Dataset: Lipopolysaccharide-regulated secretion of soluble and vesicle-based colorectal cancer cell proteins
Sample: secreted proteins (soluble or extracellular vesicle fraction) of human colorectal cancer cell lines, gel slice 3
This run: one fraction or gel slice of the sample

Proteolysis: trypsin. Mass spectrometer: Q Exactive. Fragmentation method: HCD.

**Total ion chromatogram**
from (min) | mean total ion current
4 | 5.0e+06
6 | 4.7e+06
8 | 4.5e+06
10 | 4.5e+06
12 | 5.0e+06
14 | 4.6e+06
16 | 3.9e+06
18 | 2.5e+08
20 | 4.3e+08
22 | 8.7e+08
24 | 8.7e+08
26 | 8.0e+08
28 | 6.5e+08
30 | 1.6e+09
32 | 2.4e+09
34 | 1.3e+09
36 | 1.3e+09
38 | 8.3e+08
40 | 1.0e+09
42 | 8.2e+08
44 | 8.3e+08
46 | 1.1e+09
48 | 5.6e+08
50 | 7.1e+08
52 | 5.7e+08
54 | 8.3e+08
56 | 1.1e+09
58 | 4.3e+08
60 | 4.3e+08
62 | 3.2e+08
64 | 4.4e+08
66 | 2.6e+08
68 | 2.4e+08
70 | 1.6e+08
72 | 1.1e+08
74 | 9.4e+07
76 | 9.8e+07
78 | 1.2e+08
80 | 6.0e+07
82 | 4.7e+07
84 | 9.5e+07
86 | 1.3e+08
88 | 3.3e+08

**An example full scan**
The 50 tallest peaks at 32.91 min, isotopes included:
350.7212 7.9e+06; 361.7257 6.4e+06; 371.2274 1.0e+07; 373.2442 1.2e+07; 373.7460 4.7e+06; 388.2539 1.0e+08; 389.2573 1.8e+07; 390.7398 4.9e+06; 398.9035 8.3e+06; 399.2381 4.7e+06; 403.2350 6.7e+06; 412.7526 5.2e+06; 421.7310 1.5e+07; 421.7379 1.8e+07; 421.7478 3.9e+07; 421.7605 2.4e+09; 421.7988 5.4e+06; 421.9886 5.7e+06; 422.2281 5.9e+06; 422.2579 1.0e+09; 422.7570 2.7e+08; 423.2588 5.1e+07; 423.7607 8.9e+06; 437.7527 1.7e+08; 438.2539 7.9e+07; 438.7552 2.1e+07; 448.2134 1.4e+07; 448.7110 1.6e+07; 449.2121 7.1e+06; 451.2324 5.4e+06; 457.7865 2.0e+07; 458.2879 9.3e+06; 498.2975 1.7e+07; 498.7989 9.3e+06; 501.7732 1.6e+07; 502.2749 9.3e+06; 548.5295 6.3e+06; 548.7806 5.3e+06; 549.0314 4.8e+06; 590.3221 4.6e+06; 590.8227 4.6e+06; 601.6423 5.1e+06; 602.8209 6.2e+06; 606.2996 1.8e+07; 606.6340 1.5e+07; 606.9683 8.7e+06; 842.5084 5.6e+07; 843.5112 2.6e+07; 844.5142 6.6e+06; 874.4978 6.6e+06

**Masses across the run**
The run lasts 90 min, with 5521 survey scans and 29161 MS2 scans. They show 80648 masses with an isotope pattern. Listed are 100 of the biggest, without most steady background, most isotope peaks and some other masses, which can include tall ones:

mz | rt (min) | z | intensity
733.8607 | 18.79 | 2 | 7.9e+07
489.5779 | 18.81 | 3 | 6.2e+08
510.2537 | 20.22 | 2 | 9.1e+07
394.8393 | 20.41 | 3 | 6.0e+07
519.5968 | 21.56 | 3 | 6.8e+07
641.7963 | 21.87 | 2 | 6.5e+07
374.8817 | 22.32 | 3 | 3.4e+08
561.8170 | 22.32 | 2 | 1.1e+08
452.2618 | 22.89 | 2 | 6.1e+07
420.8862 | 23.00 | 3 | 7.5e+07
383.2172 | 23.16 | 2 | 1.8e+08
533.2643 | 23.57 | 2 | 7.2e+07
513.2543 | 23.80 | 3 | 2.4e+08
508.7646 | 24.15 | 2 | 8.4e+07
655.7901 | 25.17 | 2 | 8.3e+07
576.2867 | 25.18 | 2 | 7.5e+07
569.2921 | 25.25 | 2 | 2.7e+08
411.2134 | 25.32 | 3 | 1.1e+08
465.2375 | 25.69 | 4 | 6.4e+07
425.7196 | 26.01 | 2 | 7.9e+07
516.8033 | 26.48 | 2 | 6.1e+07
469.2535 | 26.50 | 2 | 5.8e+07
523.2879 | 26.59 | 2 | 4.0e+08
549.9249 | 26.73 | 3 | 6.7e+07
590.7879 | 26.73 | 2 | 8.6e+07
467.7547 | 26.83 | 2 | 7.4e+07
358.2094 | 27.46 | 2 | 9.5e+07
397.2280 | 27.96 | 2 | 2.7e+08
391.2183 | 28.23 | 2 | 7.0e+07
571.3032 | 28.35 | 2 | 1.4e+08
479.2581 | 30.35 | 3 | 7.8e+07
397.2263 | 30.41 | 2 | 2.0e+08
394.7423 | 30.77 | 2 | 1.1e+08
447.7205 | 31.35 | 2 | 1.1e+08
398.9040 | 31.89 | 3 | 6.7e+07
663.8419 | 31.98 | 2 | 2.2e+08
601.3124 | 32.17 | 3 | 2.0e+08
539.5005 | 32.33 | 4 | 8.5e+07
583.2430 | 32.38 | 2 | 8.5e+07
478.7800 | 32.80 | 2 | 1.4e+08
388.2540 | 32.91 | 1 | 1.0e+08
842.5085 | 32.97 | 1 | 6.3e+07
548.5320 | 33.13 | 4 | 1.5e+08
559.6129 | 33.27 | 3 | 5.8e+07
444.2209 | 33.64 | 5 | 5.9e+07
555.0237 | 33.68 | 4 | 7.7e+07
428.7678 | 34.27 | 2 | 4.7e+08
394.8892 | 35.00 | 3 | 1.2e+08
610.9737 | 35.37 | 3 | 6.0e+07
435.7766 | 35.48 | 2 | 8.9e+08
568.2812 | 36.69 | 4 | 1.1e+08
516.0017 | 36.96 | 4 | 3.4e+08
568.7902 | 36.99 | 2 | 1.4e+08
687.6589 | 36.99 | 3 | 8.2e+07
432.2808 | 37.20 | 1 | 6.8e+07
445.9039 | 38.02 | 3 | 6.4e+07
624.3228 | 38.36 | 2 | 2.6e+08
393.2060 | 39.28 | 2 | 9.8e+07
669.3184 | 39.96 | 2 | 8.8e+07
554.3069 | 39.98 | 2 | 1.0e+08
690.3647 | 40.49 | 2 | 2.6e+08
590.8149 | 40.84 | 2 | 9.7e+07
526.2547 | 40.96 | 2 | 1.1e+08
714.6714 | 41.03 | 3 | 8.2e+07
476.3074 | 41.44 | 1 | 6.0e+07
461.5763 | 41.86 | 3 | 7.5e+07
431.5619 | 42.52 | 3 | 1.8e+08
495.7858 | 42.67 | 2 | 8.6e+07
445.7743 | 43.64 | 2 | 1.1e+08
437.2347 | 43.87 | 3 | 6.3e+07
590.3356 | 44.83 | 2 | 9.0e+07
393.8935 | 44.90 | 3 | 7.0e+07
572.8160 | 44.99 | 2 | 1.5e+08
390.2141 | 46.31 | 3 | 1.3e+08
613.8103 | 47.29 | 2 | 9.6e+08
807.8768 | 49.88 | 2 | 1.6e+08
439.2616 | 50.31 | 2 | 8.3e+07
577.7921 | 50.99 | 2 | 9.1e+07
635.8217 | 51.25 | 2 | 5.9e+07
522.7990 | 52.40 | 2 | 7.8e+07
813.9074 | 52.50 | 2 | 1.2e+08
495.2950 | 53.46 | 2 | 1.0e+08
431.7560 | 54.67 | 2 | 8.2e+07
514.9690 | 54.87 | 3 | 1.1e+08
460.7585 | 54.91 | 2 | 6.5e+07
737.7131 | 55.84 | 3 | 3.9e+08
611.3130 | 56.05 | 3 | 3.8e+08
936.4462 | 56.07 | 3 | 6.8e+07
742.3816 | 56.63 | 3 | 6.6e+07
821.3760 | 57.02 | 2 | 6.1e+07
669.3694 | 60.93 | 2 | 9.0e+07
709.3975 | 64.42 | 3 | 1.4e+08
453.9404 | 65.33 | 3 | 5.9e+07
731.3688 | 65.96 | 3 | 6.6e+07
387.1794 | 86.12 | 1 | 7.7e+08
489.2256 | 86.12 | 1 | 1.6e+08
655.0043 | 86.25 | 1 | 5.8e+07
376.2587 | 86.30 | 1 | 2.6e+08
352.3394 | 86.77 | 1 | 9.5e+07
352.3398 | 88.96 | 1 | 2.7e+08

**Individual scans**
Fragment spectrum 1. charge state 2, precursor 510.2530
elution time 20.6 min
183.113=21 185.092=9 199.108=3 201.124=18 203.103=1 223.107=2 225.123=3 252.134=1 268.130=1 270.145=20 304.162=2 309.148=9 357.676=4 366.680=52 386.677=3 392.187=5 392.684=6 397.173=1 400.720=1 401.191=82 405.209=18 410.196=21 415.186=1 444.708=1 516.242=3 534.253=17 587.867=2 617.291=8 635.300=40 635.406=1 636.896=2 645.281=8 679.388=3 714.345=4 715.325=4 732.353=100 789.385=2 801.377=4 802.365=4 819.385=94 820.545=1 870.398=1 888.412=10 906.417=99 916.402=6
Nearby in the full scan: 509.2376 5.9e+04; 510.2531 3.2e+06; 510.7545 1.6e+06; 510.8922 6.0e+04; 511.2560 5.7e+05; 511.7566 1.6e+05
Peak assignments: 304.162: y2 | 405.209: y3 | 534.253: y4 | 635.300: y5 | 732.353: y6 | 366.680: y6^2 | 819.385: y7 | 410.196: y7^2 | 906.417: y8 | 201.124: b2 | 516.242: y4-H2O | 617.291: y5-H2O | 309.148: y5-H2O^2 | 714.345: y6-H2O | 715.325: y6-NH3 | 357.676: y6-H2O^2 | 801.377: y7-H2O | 802.365: y7-NH3 | 401.191: y7-H2O^2 | 888.412: y8-H2O | 444.708: y8-H2O^2 | 183.113: b2-H2O | 270.145: b3-H2O | 185.092: int SP | 199.108: int PT | 415.186: int SPTE
Proposed sequence: ISSPTETER, confident

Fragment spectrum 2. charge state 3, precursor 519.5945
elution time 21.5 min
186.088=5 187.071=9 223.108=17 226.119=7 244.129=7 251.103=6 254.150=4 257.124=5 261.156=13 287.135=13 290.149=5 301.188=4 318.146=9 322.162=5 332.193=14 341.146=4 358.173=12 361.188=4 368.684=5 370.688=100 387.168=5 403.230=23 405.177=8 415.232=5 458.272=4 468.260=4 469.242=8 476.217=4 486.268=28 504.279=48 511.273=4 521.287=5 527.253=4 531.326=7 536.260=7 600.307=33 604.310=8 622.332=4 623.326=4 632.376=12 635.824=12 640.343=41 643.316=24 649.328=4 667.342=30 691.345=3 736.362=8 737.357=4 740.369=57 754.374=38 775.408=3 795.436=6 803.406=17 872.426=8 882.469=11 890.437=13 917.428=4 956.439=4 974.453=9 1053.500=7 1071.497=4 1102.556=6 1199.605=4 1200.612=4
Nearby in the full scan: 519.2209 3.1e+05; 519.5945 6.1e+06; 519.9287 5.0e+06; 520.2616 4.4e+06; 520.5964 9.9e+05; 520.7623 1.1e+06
Peak assignments: 261.156: y2 | 332.193: y3 | 403.230: y4 | 504.279: y5 | 667.342: y6 | 754.374: y7 | 974.453: y9 | 536.260: y10^2 | 415.232: b4 | 486.268: b5 | 640.343: b7 | 803.406: b8 | 890.437: b9 | 1053.500: b10 | 527.253: b10^2 | 244.129: y2-NH3 | 649.328: y6-H2O | 736.362: y7-H2O | 368.684: y7-H2O^2 | 956.439: y9-H2O | 468.260: b5-H2O | 469.242: b5-NH3 | 622.332: b7-H2O | 872.426: b9-H2O | 458.272: a5 | 775.408: a8 | 186.088: int GQ | 223.108: int YS-CO | 226.119: int APG | 251.103: int YS | 257.124: int GQA | 287.135: int TGQ | 318.146: int PGY | 358.173: int TGQA | 405.177: int PGYS
Proposed sequence: KTGQAPGYSYTAANK, confident

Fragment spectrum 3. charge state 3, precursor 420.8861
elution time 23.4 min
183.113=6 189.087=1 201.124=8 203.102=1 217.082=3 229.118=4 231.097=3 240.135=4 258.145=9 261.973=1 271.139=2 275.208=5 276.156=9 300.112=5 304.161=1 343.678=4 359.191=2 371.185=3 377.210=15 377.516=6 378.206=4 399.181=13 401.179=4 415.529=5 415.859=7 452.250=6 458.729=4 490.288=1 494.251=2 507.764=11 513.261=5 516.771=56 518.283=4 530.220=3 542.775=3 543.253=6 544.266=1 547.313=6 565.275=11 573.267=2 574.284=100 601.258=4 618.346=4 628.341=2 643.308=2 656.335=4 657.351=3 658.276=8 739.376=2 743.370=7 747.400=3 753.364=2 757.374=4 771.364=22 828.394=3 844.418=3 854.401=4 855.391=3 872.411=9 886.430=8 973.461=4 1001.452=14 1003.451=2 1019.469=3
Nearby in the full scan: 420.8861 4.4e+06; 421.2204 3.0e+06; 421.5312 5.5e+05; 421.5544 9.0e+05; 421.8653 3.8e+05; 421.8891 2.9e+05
Peak assignments: 276.156: y2 | 490.288: y4 | 547.313: y5 | 618.346: y6 | 452.250: y8^2 | 516.771: y9^2 | 574.284: y10^2 | 229.118: b2 | 643.308: b5 | 771.364: b7 | 258.145: y2-H2O | 359.191: y3-H2O | 507.764: y9-H2O^2 | 565.275: y10-H2O^2 | 201.124: a2 | 743.370: a7 | 203.102: int TE-CO | 231.097: int TE | 401.179: int DER | 530.220: int DERE
Proposed sequence: LDEREAGITEK, confident

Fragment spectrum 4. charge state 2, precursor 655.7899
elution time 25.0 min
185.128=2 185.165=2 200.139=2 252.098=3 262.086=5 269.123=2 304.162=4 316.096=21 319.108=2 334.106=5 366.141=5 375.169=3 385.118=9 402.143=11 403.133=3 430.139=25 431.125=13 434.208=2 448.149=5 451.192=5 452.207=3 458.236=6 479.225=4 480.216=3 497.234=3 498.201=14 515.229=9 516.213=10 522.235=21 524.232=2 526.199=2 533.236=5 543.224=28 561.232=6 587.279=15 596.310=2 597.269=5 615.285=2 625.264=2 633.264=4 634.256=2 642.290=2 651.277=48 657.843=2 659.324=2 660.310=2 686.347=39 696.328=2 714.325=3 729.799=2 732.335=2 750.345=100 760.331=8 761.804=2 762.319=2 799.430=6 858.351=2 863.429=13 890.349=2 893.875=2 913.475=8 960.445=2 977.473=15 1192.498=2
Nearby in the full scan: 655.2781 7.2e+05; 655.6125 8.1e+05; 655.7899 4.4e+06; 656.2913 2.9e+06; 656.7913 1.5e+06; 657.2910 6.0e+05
Peak assignments: 304.162: y2 | 451.192: y3 | 522.235: y4 | 651.277: y5 | 750.345: y6 | 863.429: y7 | 977.473: y8 | 334.106: b3 | 448.149: b4 | 561.232: b5 | 458.236: y4-CH4SO | 587.279: y5-CH4SO | 633.264: y5-H2O | 634.256: y5-NH3 | 686.347: y6-CH4SO | 732.335: y6-H2O | 799.430: y7-CH4SO | 913.475: y8-CH4SO | 960.445: y8-NH3 | 316.096: b3-H2O | 430.139: b4-H2O | 431.125: b4-NH3 | 497.234: b5-CH4SO | 543.224: b5-H2O | 642.290: b6-H2O | 533.236: a5 | 262.086: int M(ox)N | 319.108: int GM(ox)N | 375.169: int M(ox)NI
Proposed sequence: EGM(ox)NIVEAM(ox)ER, confident

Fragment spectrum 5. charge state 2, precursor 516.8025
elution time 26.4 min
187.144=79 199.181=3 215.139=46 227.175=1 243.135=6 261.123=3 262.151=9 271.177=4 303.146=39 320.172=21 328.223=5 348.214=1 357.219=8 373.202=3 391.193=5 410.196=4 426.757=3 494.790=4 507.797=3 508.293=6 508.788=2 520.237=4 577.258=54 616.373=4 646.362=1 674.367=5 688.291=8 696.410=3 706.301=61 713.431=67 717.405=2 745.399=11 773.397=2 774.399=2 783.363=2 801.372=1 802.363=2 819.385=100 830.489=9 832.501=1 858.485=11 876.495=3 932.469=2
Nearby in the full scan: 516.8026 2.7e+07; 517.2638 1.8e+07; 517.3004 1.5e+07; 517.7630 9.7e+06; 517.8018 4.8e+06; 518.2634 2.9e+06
Peak assignments: 616.373: y6 | 713.431: y7 | 357.219: y7^2 | 320.172: b2 | 674.367: b6 | 745.399: b7 | 373.202: b7^2 | 858.485: b8 | 271.177: y2-NH3 | 696.410: y7-NH3 | 348.214: y7-H2O^2 | 426.757: y8-NH3^2 | 303.146: b2-NH3 | 717.405: a7 | 830.489: a8 | 507.797: precursor-H2O^2 | 508.293: precursor-NH3^2
Proposed sequence: YRPGTVALR, confident

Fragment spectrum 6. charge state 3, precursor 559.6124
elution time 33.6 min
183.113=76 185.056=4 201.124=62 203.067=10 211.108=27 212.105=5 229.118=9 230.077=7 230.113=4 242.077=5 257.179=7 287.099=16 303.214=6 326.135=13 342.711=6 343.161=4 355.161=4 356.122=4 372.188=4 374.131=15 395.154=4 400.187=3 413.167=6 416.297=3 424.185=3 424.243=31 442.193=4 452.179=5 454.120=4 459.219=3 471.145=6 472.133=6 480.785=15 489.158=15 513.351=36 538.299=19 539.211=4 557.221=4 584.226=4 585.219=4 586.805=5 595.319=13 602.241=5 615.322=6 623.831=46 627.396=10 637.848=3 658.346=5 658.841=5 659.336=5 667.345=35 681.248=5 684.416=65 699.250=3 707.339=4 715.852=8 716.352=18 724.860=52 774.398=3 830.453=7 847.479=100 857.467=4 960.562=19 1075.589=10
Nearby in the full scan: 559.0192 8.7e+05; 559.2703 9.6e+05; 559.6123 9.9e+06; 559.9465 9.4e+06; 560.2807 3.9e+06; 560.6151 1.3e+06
Peak assignments: 303.214: y2 | 416.297: y3 | 513.351: y4 | 257.179: y4^2 | 627.396: y5 | 684.416: y6 | 342.711: y6^2 | 847.479: y7 | 424.243: y7^2 | 960.562: y8 | 480.785: y8^2 | 1075.589: y9 | 538.299: y9^2 | 595.319: y10^2 | 623.831: y11^2 | 667.345: y12^2 | 724.860: y13^2 | 774.398: y14^2 | 229.118: b2 | 602.241: b6 | 830.453: y7-NH3 | 586.805: y10-NH3^2 | 615.322: y11-NH3^2 | 658.346: y12-H2O^2 | 715.852: y13-H2O^2 | 716.352: y13-NH3^2 | 211.108: b2-H2O | 326.135: b3-H2O | 413.167: b4-H2O | 584.226: b6-H2O | 585.219: b6-NH3 | 201.124: a2 | 185.056: int DS-H2O | 203.067: int DS | 212.105: int NP | 230.077: int ND | 287.099: int GND | 343.161: int NDI | 374.131: int DSGN | 658.841: y12-H2O^2 iso1
Proposed sequence: EVDSGNDIYGNPIKR, confident

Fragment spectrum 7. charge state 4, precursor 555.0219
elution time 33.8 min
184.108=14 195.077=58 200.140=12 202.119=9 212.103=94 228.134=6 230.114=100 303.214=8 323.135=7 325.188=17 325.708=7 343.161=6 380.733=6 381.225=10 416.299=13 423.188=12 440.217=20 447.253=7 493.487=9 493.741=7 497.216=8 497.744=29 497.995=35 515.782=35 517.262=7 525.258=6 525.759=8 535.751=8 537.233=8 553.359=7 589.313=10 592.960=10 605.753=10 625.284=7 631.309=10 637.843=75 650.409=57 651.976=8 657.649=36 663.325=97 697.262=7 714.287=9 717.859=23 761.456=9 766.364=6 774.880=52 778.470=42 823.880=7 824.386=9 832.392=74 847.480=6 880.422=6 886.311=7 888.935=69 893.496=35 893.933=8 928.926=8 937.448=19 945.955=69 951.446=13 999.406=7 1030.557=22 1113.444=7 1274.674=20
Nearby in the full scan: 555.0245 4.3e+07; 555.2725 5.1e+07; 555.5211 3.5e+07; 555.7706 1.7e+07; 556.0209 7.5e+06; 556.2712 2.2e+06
Peak assignments: 303.214: y2 | 416.299: y3 | 553.359: y4 | 650.409: y5 | 325.708: y5^2 | 778.470: y6 | 893.496: y7 | 447.253: y7^2 | 1030.557: y8 | 515.782: y8^2 | 589.313: y9^2 | 1274.674: y10 | 637.843: y10^2 | 717.859: y11^2 | 774.880: y12^2 | 832.392: y13^2 | 888.935: y14^2 | 592.960: y14^3 | 945.955: y15^2 | 663.325: y16^3 | 497.744: y16^4 | 230.114: b2 | 200.140: y3-NH3^2 | 381.225: y6-NH3^2 | 766.364: y12-NH3^2 | 823.880: y13-NH3^2 | 880.422: y14-NH3^2 | 937.448: y15-NH3^2 | 212.103: b2-H2O | 202.119: a2 | 228.134: int NL | 325.188: int PNL | 343.161: int NLD | 440.217: int PNLD | 497.216: int PFHD | 714.287: int PNLDNC(cam) | 497.995: y16^4 iso1 | 824.386: y13-NH3^2 iso1
Proposed sequence: TQPNLDNC(cam)PFHDQPHLKR, confident

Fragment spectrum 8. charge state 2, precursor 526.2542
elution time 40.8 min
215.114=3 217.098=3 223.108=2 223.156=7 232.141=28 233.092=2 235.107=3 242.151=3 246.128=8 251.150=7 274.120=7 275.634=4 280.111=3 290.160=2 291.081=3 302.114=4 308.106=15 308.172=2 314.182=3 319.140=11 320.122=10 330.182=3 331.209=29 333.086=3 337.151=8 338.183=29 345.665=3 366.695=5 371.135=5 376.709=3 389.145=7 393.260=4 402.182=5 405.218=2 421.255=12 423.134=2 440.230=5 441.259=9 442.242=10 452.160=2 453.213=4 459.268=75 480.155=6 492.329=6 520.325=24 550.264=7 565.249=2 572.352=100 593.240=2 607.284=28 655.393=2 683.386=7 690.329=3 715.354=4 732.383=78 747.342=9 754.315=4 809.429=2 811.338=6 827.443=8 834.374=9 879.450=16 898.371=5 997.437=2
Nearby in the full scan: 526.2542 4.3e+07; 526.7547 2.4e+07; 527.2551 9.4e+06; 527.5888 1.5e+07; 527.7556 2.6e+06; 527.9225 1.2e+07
Peak assignments: 232.141: y2 | 331.209: y3 | 459.268: y4 | 572.352: y5 | 732.383: y6 | 366.695: y6^2 | 879.450: y7 | 440.230: y7^2 | 320.122: b3 | 480.155: b4 | 593.240: b5 | 215.114: y2-NH3 | 314.182: y3-NH3 | 441.259: y4-H2O | 442.242: y4-NH3 | 715.354: y6-NH3 | 302.114: b3-H2O | 452.160: a4 | 565.249: a5 | 242.151: int IQ | 246.128: int C(cam)I-CO | 274.120: int C(cam)I | 280.111: int FC(cam)-CO | 308.106: int FC(cam) | 402.182: int C(cam)IQ | 423.134: int DFC(cam)
Proposed sequence: GDFC(cam)IQVGR, confident

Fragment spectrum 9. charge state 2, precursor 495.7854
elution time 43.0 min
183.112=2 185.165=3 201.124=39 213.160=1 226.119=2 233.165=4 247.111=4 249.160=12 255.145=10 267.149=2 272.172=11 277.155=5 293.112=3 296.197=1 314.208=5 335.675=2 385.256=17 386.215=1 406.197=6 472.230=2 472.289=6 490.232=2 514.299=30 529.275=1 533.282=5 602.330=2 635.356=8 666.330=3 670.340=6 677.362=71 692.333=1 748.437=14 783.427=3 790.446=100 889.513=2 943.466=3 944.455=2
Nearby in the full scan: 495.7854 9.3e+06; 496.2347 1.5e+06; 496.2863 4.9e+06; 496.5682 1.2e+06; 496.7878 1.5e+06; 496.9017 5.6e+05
Peak assignments: 272.172: y2 | 385.256: y3 | 514.299: y4 | 677.362: y5 | 790.446: y6 | 889.513: y7 | 201.124: b2 | 314.208: b3 | 255.145: y2-NH3 | 183.112: b2-H2O | 296.197: b3-H2O | 185.165: int VI-CO | 213.160: int VI | 249.160: int IY-CO | 277.155: int IY | 293.112: int YE | 406.197: int IYE
Proposed sequence: TVIYEIPR, confident

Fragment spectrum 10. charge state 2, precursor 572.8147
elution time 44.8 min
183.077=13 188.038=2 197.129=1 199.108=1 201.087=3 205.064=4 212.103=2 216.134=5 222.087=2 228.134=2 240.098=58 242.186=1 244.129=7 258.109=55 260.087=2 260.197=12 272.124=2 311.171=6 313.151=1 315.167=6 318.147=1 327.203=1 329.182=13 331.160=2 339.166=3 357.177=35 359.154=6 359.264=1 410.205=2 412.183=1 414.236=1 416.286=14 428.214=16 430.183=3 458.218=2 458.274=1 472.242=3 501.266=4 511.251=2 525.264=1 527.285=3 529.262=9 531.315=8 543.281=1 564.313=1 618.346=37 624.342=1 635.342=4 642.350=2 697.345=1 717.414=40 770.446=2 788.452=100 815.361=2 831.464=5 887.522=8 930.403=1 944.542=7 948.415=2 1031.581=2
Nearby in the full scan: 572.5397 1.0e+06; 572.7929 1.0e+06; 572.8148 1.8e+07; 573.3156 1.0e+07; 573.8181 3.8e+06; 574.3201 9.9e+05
Peak assignments: 260.197: y2 | 359.264: y3 | 416.286: y4 | 531.315: y5 | 618.346: y6 | 717.414: y7 | 788.452: y8 | 887.522: y9 | 944.542: y10 | 1031.581: y11 | 201.087: b2 | 258.109: b3 | 357.177: b4 | 428.214: b5 | 527.285: b6 | 242.186: y2-H2O | 770.446: y8-H2O | 183.077: b2-H2O | 240.098: b3-H2O | 339.166: b4-H2O | 410.205: b5-H2O | 329.182: a4 | 228.134: int GVA | 244.129: int SGV | 260.087: int SDG | 272.124: int DGV | 315.167: int SGVA | 327.203: int GVAV | 359.154: int VSDG
Proposed sequence: (ac)-ASGVAVSDGVIK, confident

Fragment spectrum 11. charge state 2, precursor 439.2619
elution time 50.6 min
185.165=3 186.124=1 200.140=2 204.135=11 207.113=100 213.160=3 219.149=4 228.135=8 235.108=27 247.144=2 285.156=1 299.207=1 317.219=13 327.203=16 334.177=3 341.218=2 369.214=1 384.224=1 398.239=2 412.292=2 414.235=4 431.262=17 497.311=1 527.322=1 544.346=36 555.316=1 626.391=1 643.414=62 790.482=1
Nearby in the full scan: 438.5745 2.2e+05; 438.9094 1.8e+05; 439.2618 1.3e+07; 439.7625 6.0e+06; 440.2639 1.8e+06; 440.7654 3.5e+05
Peak assignments: 204.135: y2 | 317.219: y3 | 431.262: y4 | 544.346: y5 | 643.414: y6 | 790.482: y7 | 235.108: b2 | 334.177: b3 | 186.124: y2-H2O | 299.207: y3-H2O | 414.235: y4-NH3 | 527.322: y5-NH3 | 626.391: y6-NH3 | 207.113: a2 | 185.165: int VL-CO | 200.140: int LN-CO | 213.160: int VL | 219.149: int FV-CO | 228.135: int LN | 247.144: int FV | 285.156: int NLG | 327.203: int VLN | 341.218: int LNL | 398.239: int LNLG
Proposed sequence: SFVLNLGK, confident

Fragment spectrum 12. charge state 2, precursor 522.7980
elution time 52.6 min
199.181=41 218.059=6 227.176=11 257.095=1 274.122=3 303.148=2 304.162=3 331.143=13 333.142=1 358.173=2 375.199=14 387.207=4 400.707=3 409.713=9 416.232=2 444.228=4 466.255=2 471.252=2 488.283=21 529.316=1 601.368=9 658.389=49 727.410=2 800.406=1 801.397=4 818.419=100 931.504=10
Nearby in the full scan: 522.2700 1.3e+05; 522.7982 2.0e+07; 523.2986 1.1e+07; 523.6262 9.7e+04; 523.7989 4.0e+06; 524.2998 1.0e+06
Peak assignments: 304.162: y2 | 375.199: y3 | 488.283: y4 | 601.368: y5 | 658.389: y6 | 818.419: y7 | 409.713: y7^2 | 931.504: y8 | 466.255: y8^2 | 227.176: b2 | 387.207: b3 | 444.228: b4 | 358.173: y3-NH3 | 471.252: y4-NH3 | 800.406: y7-H2O | 801.397: y7-NH3 | 400.707: y7-H2O^2 | 199.181: a2 | 416.232: a4 | 218.059: int C(cam)G | 274.122: int LC(cam) | 331.143: int LC(cam)G
Proposed sequence: LLC(cam)GLLAER, confident

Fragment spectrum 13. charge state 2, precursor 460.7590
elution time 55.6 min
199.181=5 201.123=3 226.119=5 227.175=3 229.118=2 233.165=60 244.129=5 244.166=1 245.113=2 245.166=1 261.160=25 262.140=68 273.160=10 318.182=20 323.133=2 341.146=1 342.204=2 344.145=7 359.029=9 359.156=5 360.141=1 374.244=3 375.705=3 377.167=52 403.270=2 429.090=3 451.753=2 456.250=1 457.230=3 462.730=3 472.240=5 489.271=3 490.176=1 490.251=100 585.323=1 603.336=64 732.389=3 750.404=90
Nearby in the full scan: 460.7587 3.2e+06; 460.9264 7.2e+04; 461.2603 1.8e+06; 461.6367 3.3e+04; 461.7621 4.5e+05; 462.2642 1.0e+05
Peak assignments: 262.140: y2 | 377.167: y3 | 490.251: y4 | 603.336: y5 | 750.404: y6 | 375.705: y6^2 | 318.182: b3 | 244.129: y2-H2O | 245.113: y2-NH3 | 359.156: y3-H2O | 360.141: y3-NH3 | 472.240: y4-H2O | 585.323: y5-H2O | 732.389: y6-H2O | 451.753: precursor-H2O^2 | 199.181: int II-CO | 201.123: int ID-CO | 227.175: int II | 229.118: int ID | 233.165: int LF-CO | 261.160: int LF | 342.204: int IID | 344.145: int IDD | 374.244: int LFI | 457.230: int IIDD | 489.271: int FIID
Proposed sequence: GLFIIDDK, confident

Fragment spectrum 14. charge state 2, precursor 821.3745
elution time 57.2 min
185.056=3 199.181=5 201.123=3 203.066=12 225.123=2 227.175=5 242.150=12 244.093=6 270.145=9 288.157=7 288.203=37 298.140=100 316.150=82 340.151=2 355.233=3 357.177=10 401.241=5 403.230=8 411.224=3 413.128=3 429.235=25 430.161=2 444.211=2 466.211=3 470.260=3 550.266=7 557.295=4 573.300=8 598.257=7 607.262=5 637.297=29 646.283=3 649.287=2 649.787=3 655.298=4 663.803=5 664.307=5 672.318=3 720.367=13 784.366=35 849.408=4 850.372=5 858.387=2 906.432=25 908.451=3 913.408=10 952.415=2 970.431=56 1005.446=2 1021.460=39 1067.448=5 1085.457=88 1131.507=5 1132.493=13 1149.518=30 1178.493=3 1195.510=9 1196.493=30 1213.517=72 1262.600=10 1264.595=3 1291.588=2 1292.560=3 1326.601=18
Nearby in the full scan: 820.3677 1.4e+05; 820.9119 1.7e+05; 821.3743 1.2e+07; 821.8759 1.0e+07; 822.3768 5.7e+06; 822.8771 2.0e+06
Peak assignments: 288.203: y2 | 403.230: y3 | 550.266: y4 | 637.297: y5 | 784.366: y6 | 913.408: y7 | 970.431: y8 | 1085.457: y9 | 1213.517: y10 | 607.262: y10^2 | 1326.601: y11 | 663.803: y11^2 | 203.066: b2 | 316.150: b3 | 429.235: b4 | 557.295: b5 | 672.318: b6 | 858.387: b8 | 1005.446: b9 | 573.300: y5-CH4SO | 720.367: y6-CH4SO | 849.408: y7-CH4SO | 906.432: y8-CH4SO | 952.415: y8-H2O | 1021.460: y9-CH4SO | 1067.448: y9-H2O | 1149.518: y10-CH4SO | 1195.510: y10-H2O | 1196.493: y10-NH3 | 598.257: y10-H2O^2 | 1262.600: y11-CH4SO | 185.056: b2-H2O | 298.140: b3-H2O | 411.224: b4-H2O | 655.298: b6-NH3 | 288.157: a3 | 401.241: a4 | 199.181: int LL-CO | 201.123: int SL | 227.175: int LL | 242.150: int LQ | 244.093: int QD | 355.233: int LLQ | 357.177: int LQD | 470.260: int LLQD | 664.307: y11^2 iso1
Proposed sequence: DSLLQDGEFSM(ox)DLR, confident

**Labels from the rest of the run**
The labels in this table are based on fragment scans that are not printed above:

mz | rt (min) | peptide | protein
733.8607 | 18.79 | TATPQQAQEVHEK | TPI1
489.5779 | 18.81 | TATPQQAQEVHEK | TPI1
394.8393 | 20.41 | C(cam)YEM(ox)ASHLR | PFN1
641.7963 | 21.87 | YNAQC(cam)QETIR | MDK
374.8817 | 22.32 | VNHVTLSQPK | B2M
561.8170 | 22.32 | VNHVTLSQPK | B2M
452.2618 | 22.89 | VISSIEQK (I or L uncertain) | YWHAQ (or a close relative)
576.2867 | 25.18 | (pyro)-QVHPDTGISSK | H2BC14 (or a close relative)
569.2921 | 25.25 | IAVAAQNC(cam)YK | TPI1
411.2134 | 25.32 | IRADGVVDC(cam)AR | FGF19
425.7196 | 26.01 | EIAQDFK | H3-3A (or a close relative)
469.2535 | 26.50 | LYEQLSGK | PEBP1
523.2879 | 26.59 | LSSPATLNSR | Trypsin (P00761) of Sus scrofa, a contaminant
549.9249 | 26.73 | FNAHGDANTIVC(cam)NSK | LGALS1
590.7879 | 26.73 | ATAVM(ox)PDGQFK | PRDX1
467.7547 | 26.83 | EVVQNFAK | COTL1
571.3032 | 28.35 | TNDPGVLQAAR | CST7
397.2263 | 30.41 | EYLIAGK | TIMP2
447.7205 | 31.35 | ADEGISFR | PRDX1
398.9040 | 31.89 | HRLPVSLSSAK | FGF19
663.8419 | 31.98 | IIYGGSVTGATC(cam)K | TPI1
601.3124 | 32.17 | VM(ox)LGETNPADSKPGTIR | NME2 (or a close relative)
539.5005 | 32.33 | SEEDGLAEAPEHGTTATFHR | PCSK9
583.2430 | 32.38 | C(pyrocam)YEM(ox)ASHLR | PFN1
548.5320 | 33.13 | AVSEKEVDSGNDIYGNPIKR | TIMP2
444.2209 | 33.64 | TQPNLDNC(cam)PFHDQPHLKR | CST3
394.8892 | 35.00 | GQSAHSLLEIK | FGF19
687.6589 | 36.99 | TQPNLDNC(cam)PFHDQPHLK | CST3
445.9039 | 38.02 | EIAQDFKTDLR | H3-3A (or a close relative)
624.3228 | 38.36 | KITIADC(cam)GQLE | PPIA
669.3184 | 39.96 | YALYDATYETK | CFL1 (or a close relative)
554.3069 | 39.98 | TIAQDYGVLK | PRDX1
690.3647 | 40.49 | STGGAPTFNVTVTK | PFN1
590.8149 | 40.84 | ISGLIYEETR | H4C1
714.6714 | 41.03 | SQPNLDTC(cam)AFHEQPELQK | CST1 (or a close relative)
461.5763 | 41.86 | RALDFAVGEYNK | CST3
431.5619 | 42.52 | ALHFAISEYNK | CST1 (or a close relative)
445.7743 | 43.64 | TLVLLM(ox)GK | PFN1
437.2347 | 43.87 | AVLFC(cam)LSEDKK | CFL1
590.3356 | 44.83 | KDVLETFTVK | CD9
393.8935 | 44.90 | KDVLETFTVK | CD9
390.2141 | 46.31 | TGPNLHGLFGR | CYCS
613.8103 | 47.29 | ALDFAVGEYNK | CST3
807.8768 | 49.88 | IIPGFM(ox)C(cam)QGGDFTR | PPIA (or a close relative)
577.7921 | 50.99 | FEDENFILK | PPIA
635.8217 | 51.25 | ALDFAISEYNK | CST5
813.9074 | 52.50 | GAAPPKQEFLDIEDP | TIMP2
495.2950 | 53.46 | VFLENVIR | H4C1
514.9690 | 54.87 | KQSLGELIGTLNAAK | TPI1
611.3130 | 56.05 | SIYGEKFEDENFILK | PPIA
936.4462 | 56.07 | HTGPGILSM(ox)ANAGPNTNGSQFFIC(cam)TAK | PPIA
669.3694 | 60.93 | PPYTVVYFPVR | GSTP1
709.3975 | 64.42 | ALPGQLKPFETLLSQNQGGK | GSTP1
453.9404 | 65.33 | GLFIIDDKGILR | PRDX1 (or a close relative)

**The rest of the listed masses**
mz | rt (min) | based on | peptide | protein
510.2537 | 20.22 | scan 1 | ISSPTETER | S100A11
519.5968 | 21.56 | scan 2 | KTGQAPGYSYTAANK | CYCS
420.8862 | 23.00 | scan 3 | LDEREAGITEK | TPI1
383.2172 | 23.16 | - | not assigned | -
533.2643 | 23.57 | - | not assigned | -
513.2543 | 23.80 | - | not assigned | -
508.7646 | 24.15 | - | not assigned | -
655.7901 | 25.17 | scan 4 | EGM(ox)NIVEAM(ox)ER | PPIA
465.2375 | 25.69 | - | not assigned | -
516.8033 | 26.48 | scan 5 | YRPGTVALR | H3-3A (or a close relative)
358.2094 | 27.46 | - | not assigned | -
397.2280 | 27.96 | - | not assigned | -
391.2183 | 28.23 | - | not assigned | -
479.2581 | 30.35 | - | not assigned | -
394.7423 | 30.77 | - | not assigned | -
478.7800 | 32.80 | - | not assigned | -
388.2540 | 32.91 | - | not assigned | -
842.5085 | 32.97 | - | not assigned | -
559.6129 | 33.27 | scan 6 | EVDSGNDIYGNPIKR | TIMP2
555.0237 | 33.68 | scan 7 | TQPNLDNC(cam)PFHDQPHLKR | CST3
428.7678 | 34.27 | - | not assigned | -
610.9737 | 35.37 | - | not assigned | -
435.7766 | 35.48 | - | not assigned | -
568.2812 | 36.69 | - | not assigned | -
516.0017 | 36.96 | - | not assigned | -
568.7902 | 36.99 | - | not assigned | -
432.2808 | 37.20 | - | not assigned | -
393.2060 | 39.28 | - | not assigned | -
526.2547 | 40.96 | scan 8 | GDFC(cam)IQVGR | NME2 (or a close relative)
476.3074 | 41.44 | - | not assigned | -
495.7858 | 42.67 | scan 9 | TVIYEIPR | PDGFA
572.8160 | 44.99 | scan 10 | (ac)-ASGVAVSDGVIK | CFL1
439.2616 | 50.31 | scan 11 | SFVLNLGK | LGALS1
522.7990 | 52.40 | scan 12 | LLC(cam)GLLAER | MIF
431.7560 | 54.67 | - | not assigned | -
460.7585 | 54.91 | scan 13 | GLFIIDDK | PRDX1 (or a close relative)
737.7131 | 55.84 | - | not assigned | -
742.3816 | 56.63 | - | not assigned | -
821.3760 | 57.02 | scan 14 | DSLLQDGEFSM(ox)DLR | PFN1
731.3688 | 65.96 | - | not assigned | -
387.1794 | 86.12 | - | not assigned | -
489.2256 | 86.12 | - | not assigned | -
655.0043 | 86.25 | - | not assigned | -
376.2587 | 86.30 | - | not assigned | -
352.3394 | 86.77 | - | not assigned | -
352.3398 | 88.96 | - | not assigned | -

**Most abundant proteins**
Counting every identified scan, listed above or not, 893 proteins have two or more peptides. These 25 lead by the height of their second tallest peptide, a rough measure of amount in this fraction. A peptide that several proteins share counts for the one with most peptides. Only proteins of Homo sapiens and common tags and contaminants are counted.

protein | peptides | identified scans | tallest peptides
Cystatin-C (CST3, P01034) | 23 | 220 | 9.6e+08 9.0e+08 8.2e+07
Trypsin (P00761, Sus scrofa), a common contaminant | 11 | 145 | 2.4e+09 4.0e+08 7.6e+07
Peptidyl-prolyl cis-trans isomerase A (PPIA, P62937) | 26 | 316 | 4.8e+08 3.8e+08 2.6e+08
Triosephosphate isomerase (TPI1, P60174) | 31 | 310 | 6.2e+08 2.7e+08 2.5e+08
Nucleoside diphosphate kinase B (NME2, P22392) | 25 | 121 | 2.0e+08 1.7e+08 1.1e+08
Metalloproteinase inhibitor 2 (TIMP2, P16035) | 29 | 101 | 2.0e+08 1.5e+08 1.2e+08
Profilin-1 (PFN1, P07737) | 21 | 176 | 2.6e+08 1.3e+08 1.1e+08
Peroxiredoxin-1 (PRDX1, Q06830) | 25 | 151 | 2.2e+08 1.1e+08 1.0e+08
Fibroblast growth factor 19 (FGF19, O95750) | 12 | 97 | 1.2e+08 1.1e+08 6.7e+07
Cystatin-F (CST7, O76096) | 10 | 27 | 1.4e+08 1.1e+08 3.4e+07
Histone H4 (H4C1, P62805) | 15 | 72 | 1.3e+08 1.0e+08 9.7e+07
Histone H2A type 1-B/E (H2AC4, P04908) (or a close relative) | 7 | 51 | 3.1e+08 9.8e+07 5.5e+07
Glutathione S-transferase P (GSTP1, P09211) | 19 | 92 | 1.4e+08 9.0e+07 4.7e+07
Cofilin-1 (CFL1, P23528) | 19 | 103 | 1.5e+08 8.8e+07 6.3e+07
Cystatin-SN (CST1, P01037) | 13 | 121 | 1.8e+08 8.2e+07 2.6e+07
Histone H3.3 (H3-3A, P84243) | 9 | 22 | 1.2e+08 7.9e+07 6.4e+07
Histone H2B type 1-M (H2BC14, Q99879) | 10 | 54 | 2.4e+08 7.5e+07 3.4e+07
Cytochrome c (CYCS, P99999) | 18 | 68 | 1.3e+08 6.8e+07 5.6e+07
Galectin-1 (LGALS1, P09382) | 10 | 48 | 8.3e+07 6.7e+07 5.2e+07
Platelet-derived growth factor subunit A (PDGFA, P04085) | 10 | 17 | 8.6e+07 6.2e+07 4.8e+06
Keratin, type II cytoskeletal 1 (KRT1, P04264), a common contaminant | 32 | 88 | 1.7e+08 6.1e+07 5.1e+07
Phosphatidylethanolamine-binding protein 1 (PEBP1, P30086) | 15 | 33 | 8.0e+07 5.8e+07 1.1e+07
Cystatin-D (CST5, P28325) | 7 | 30 | 5.9e+07 5.5e+07 2.8e+07
Peptidyl-prolyl cis-trans isomerase B (PPIB, P23284) | 26 | 99 | 9.0e+07 5.3e+07 4.9e+07
10 kDa heat shock protein, mitochondrial (HSPE1, P61604) | 12 | 36 | 6.0e+07 5.2e+07 3.3e+07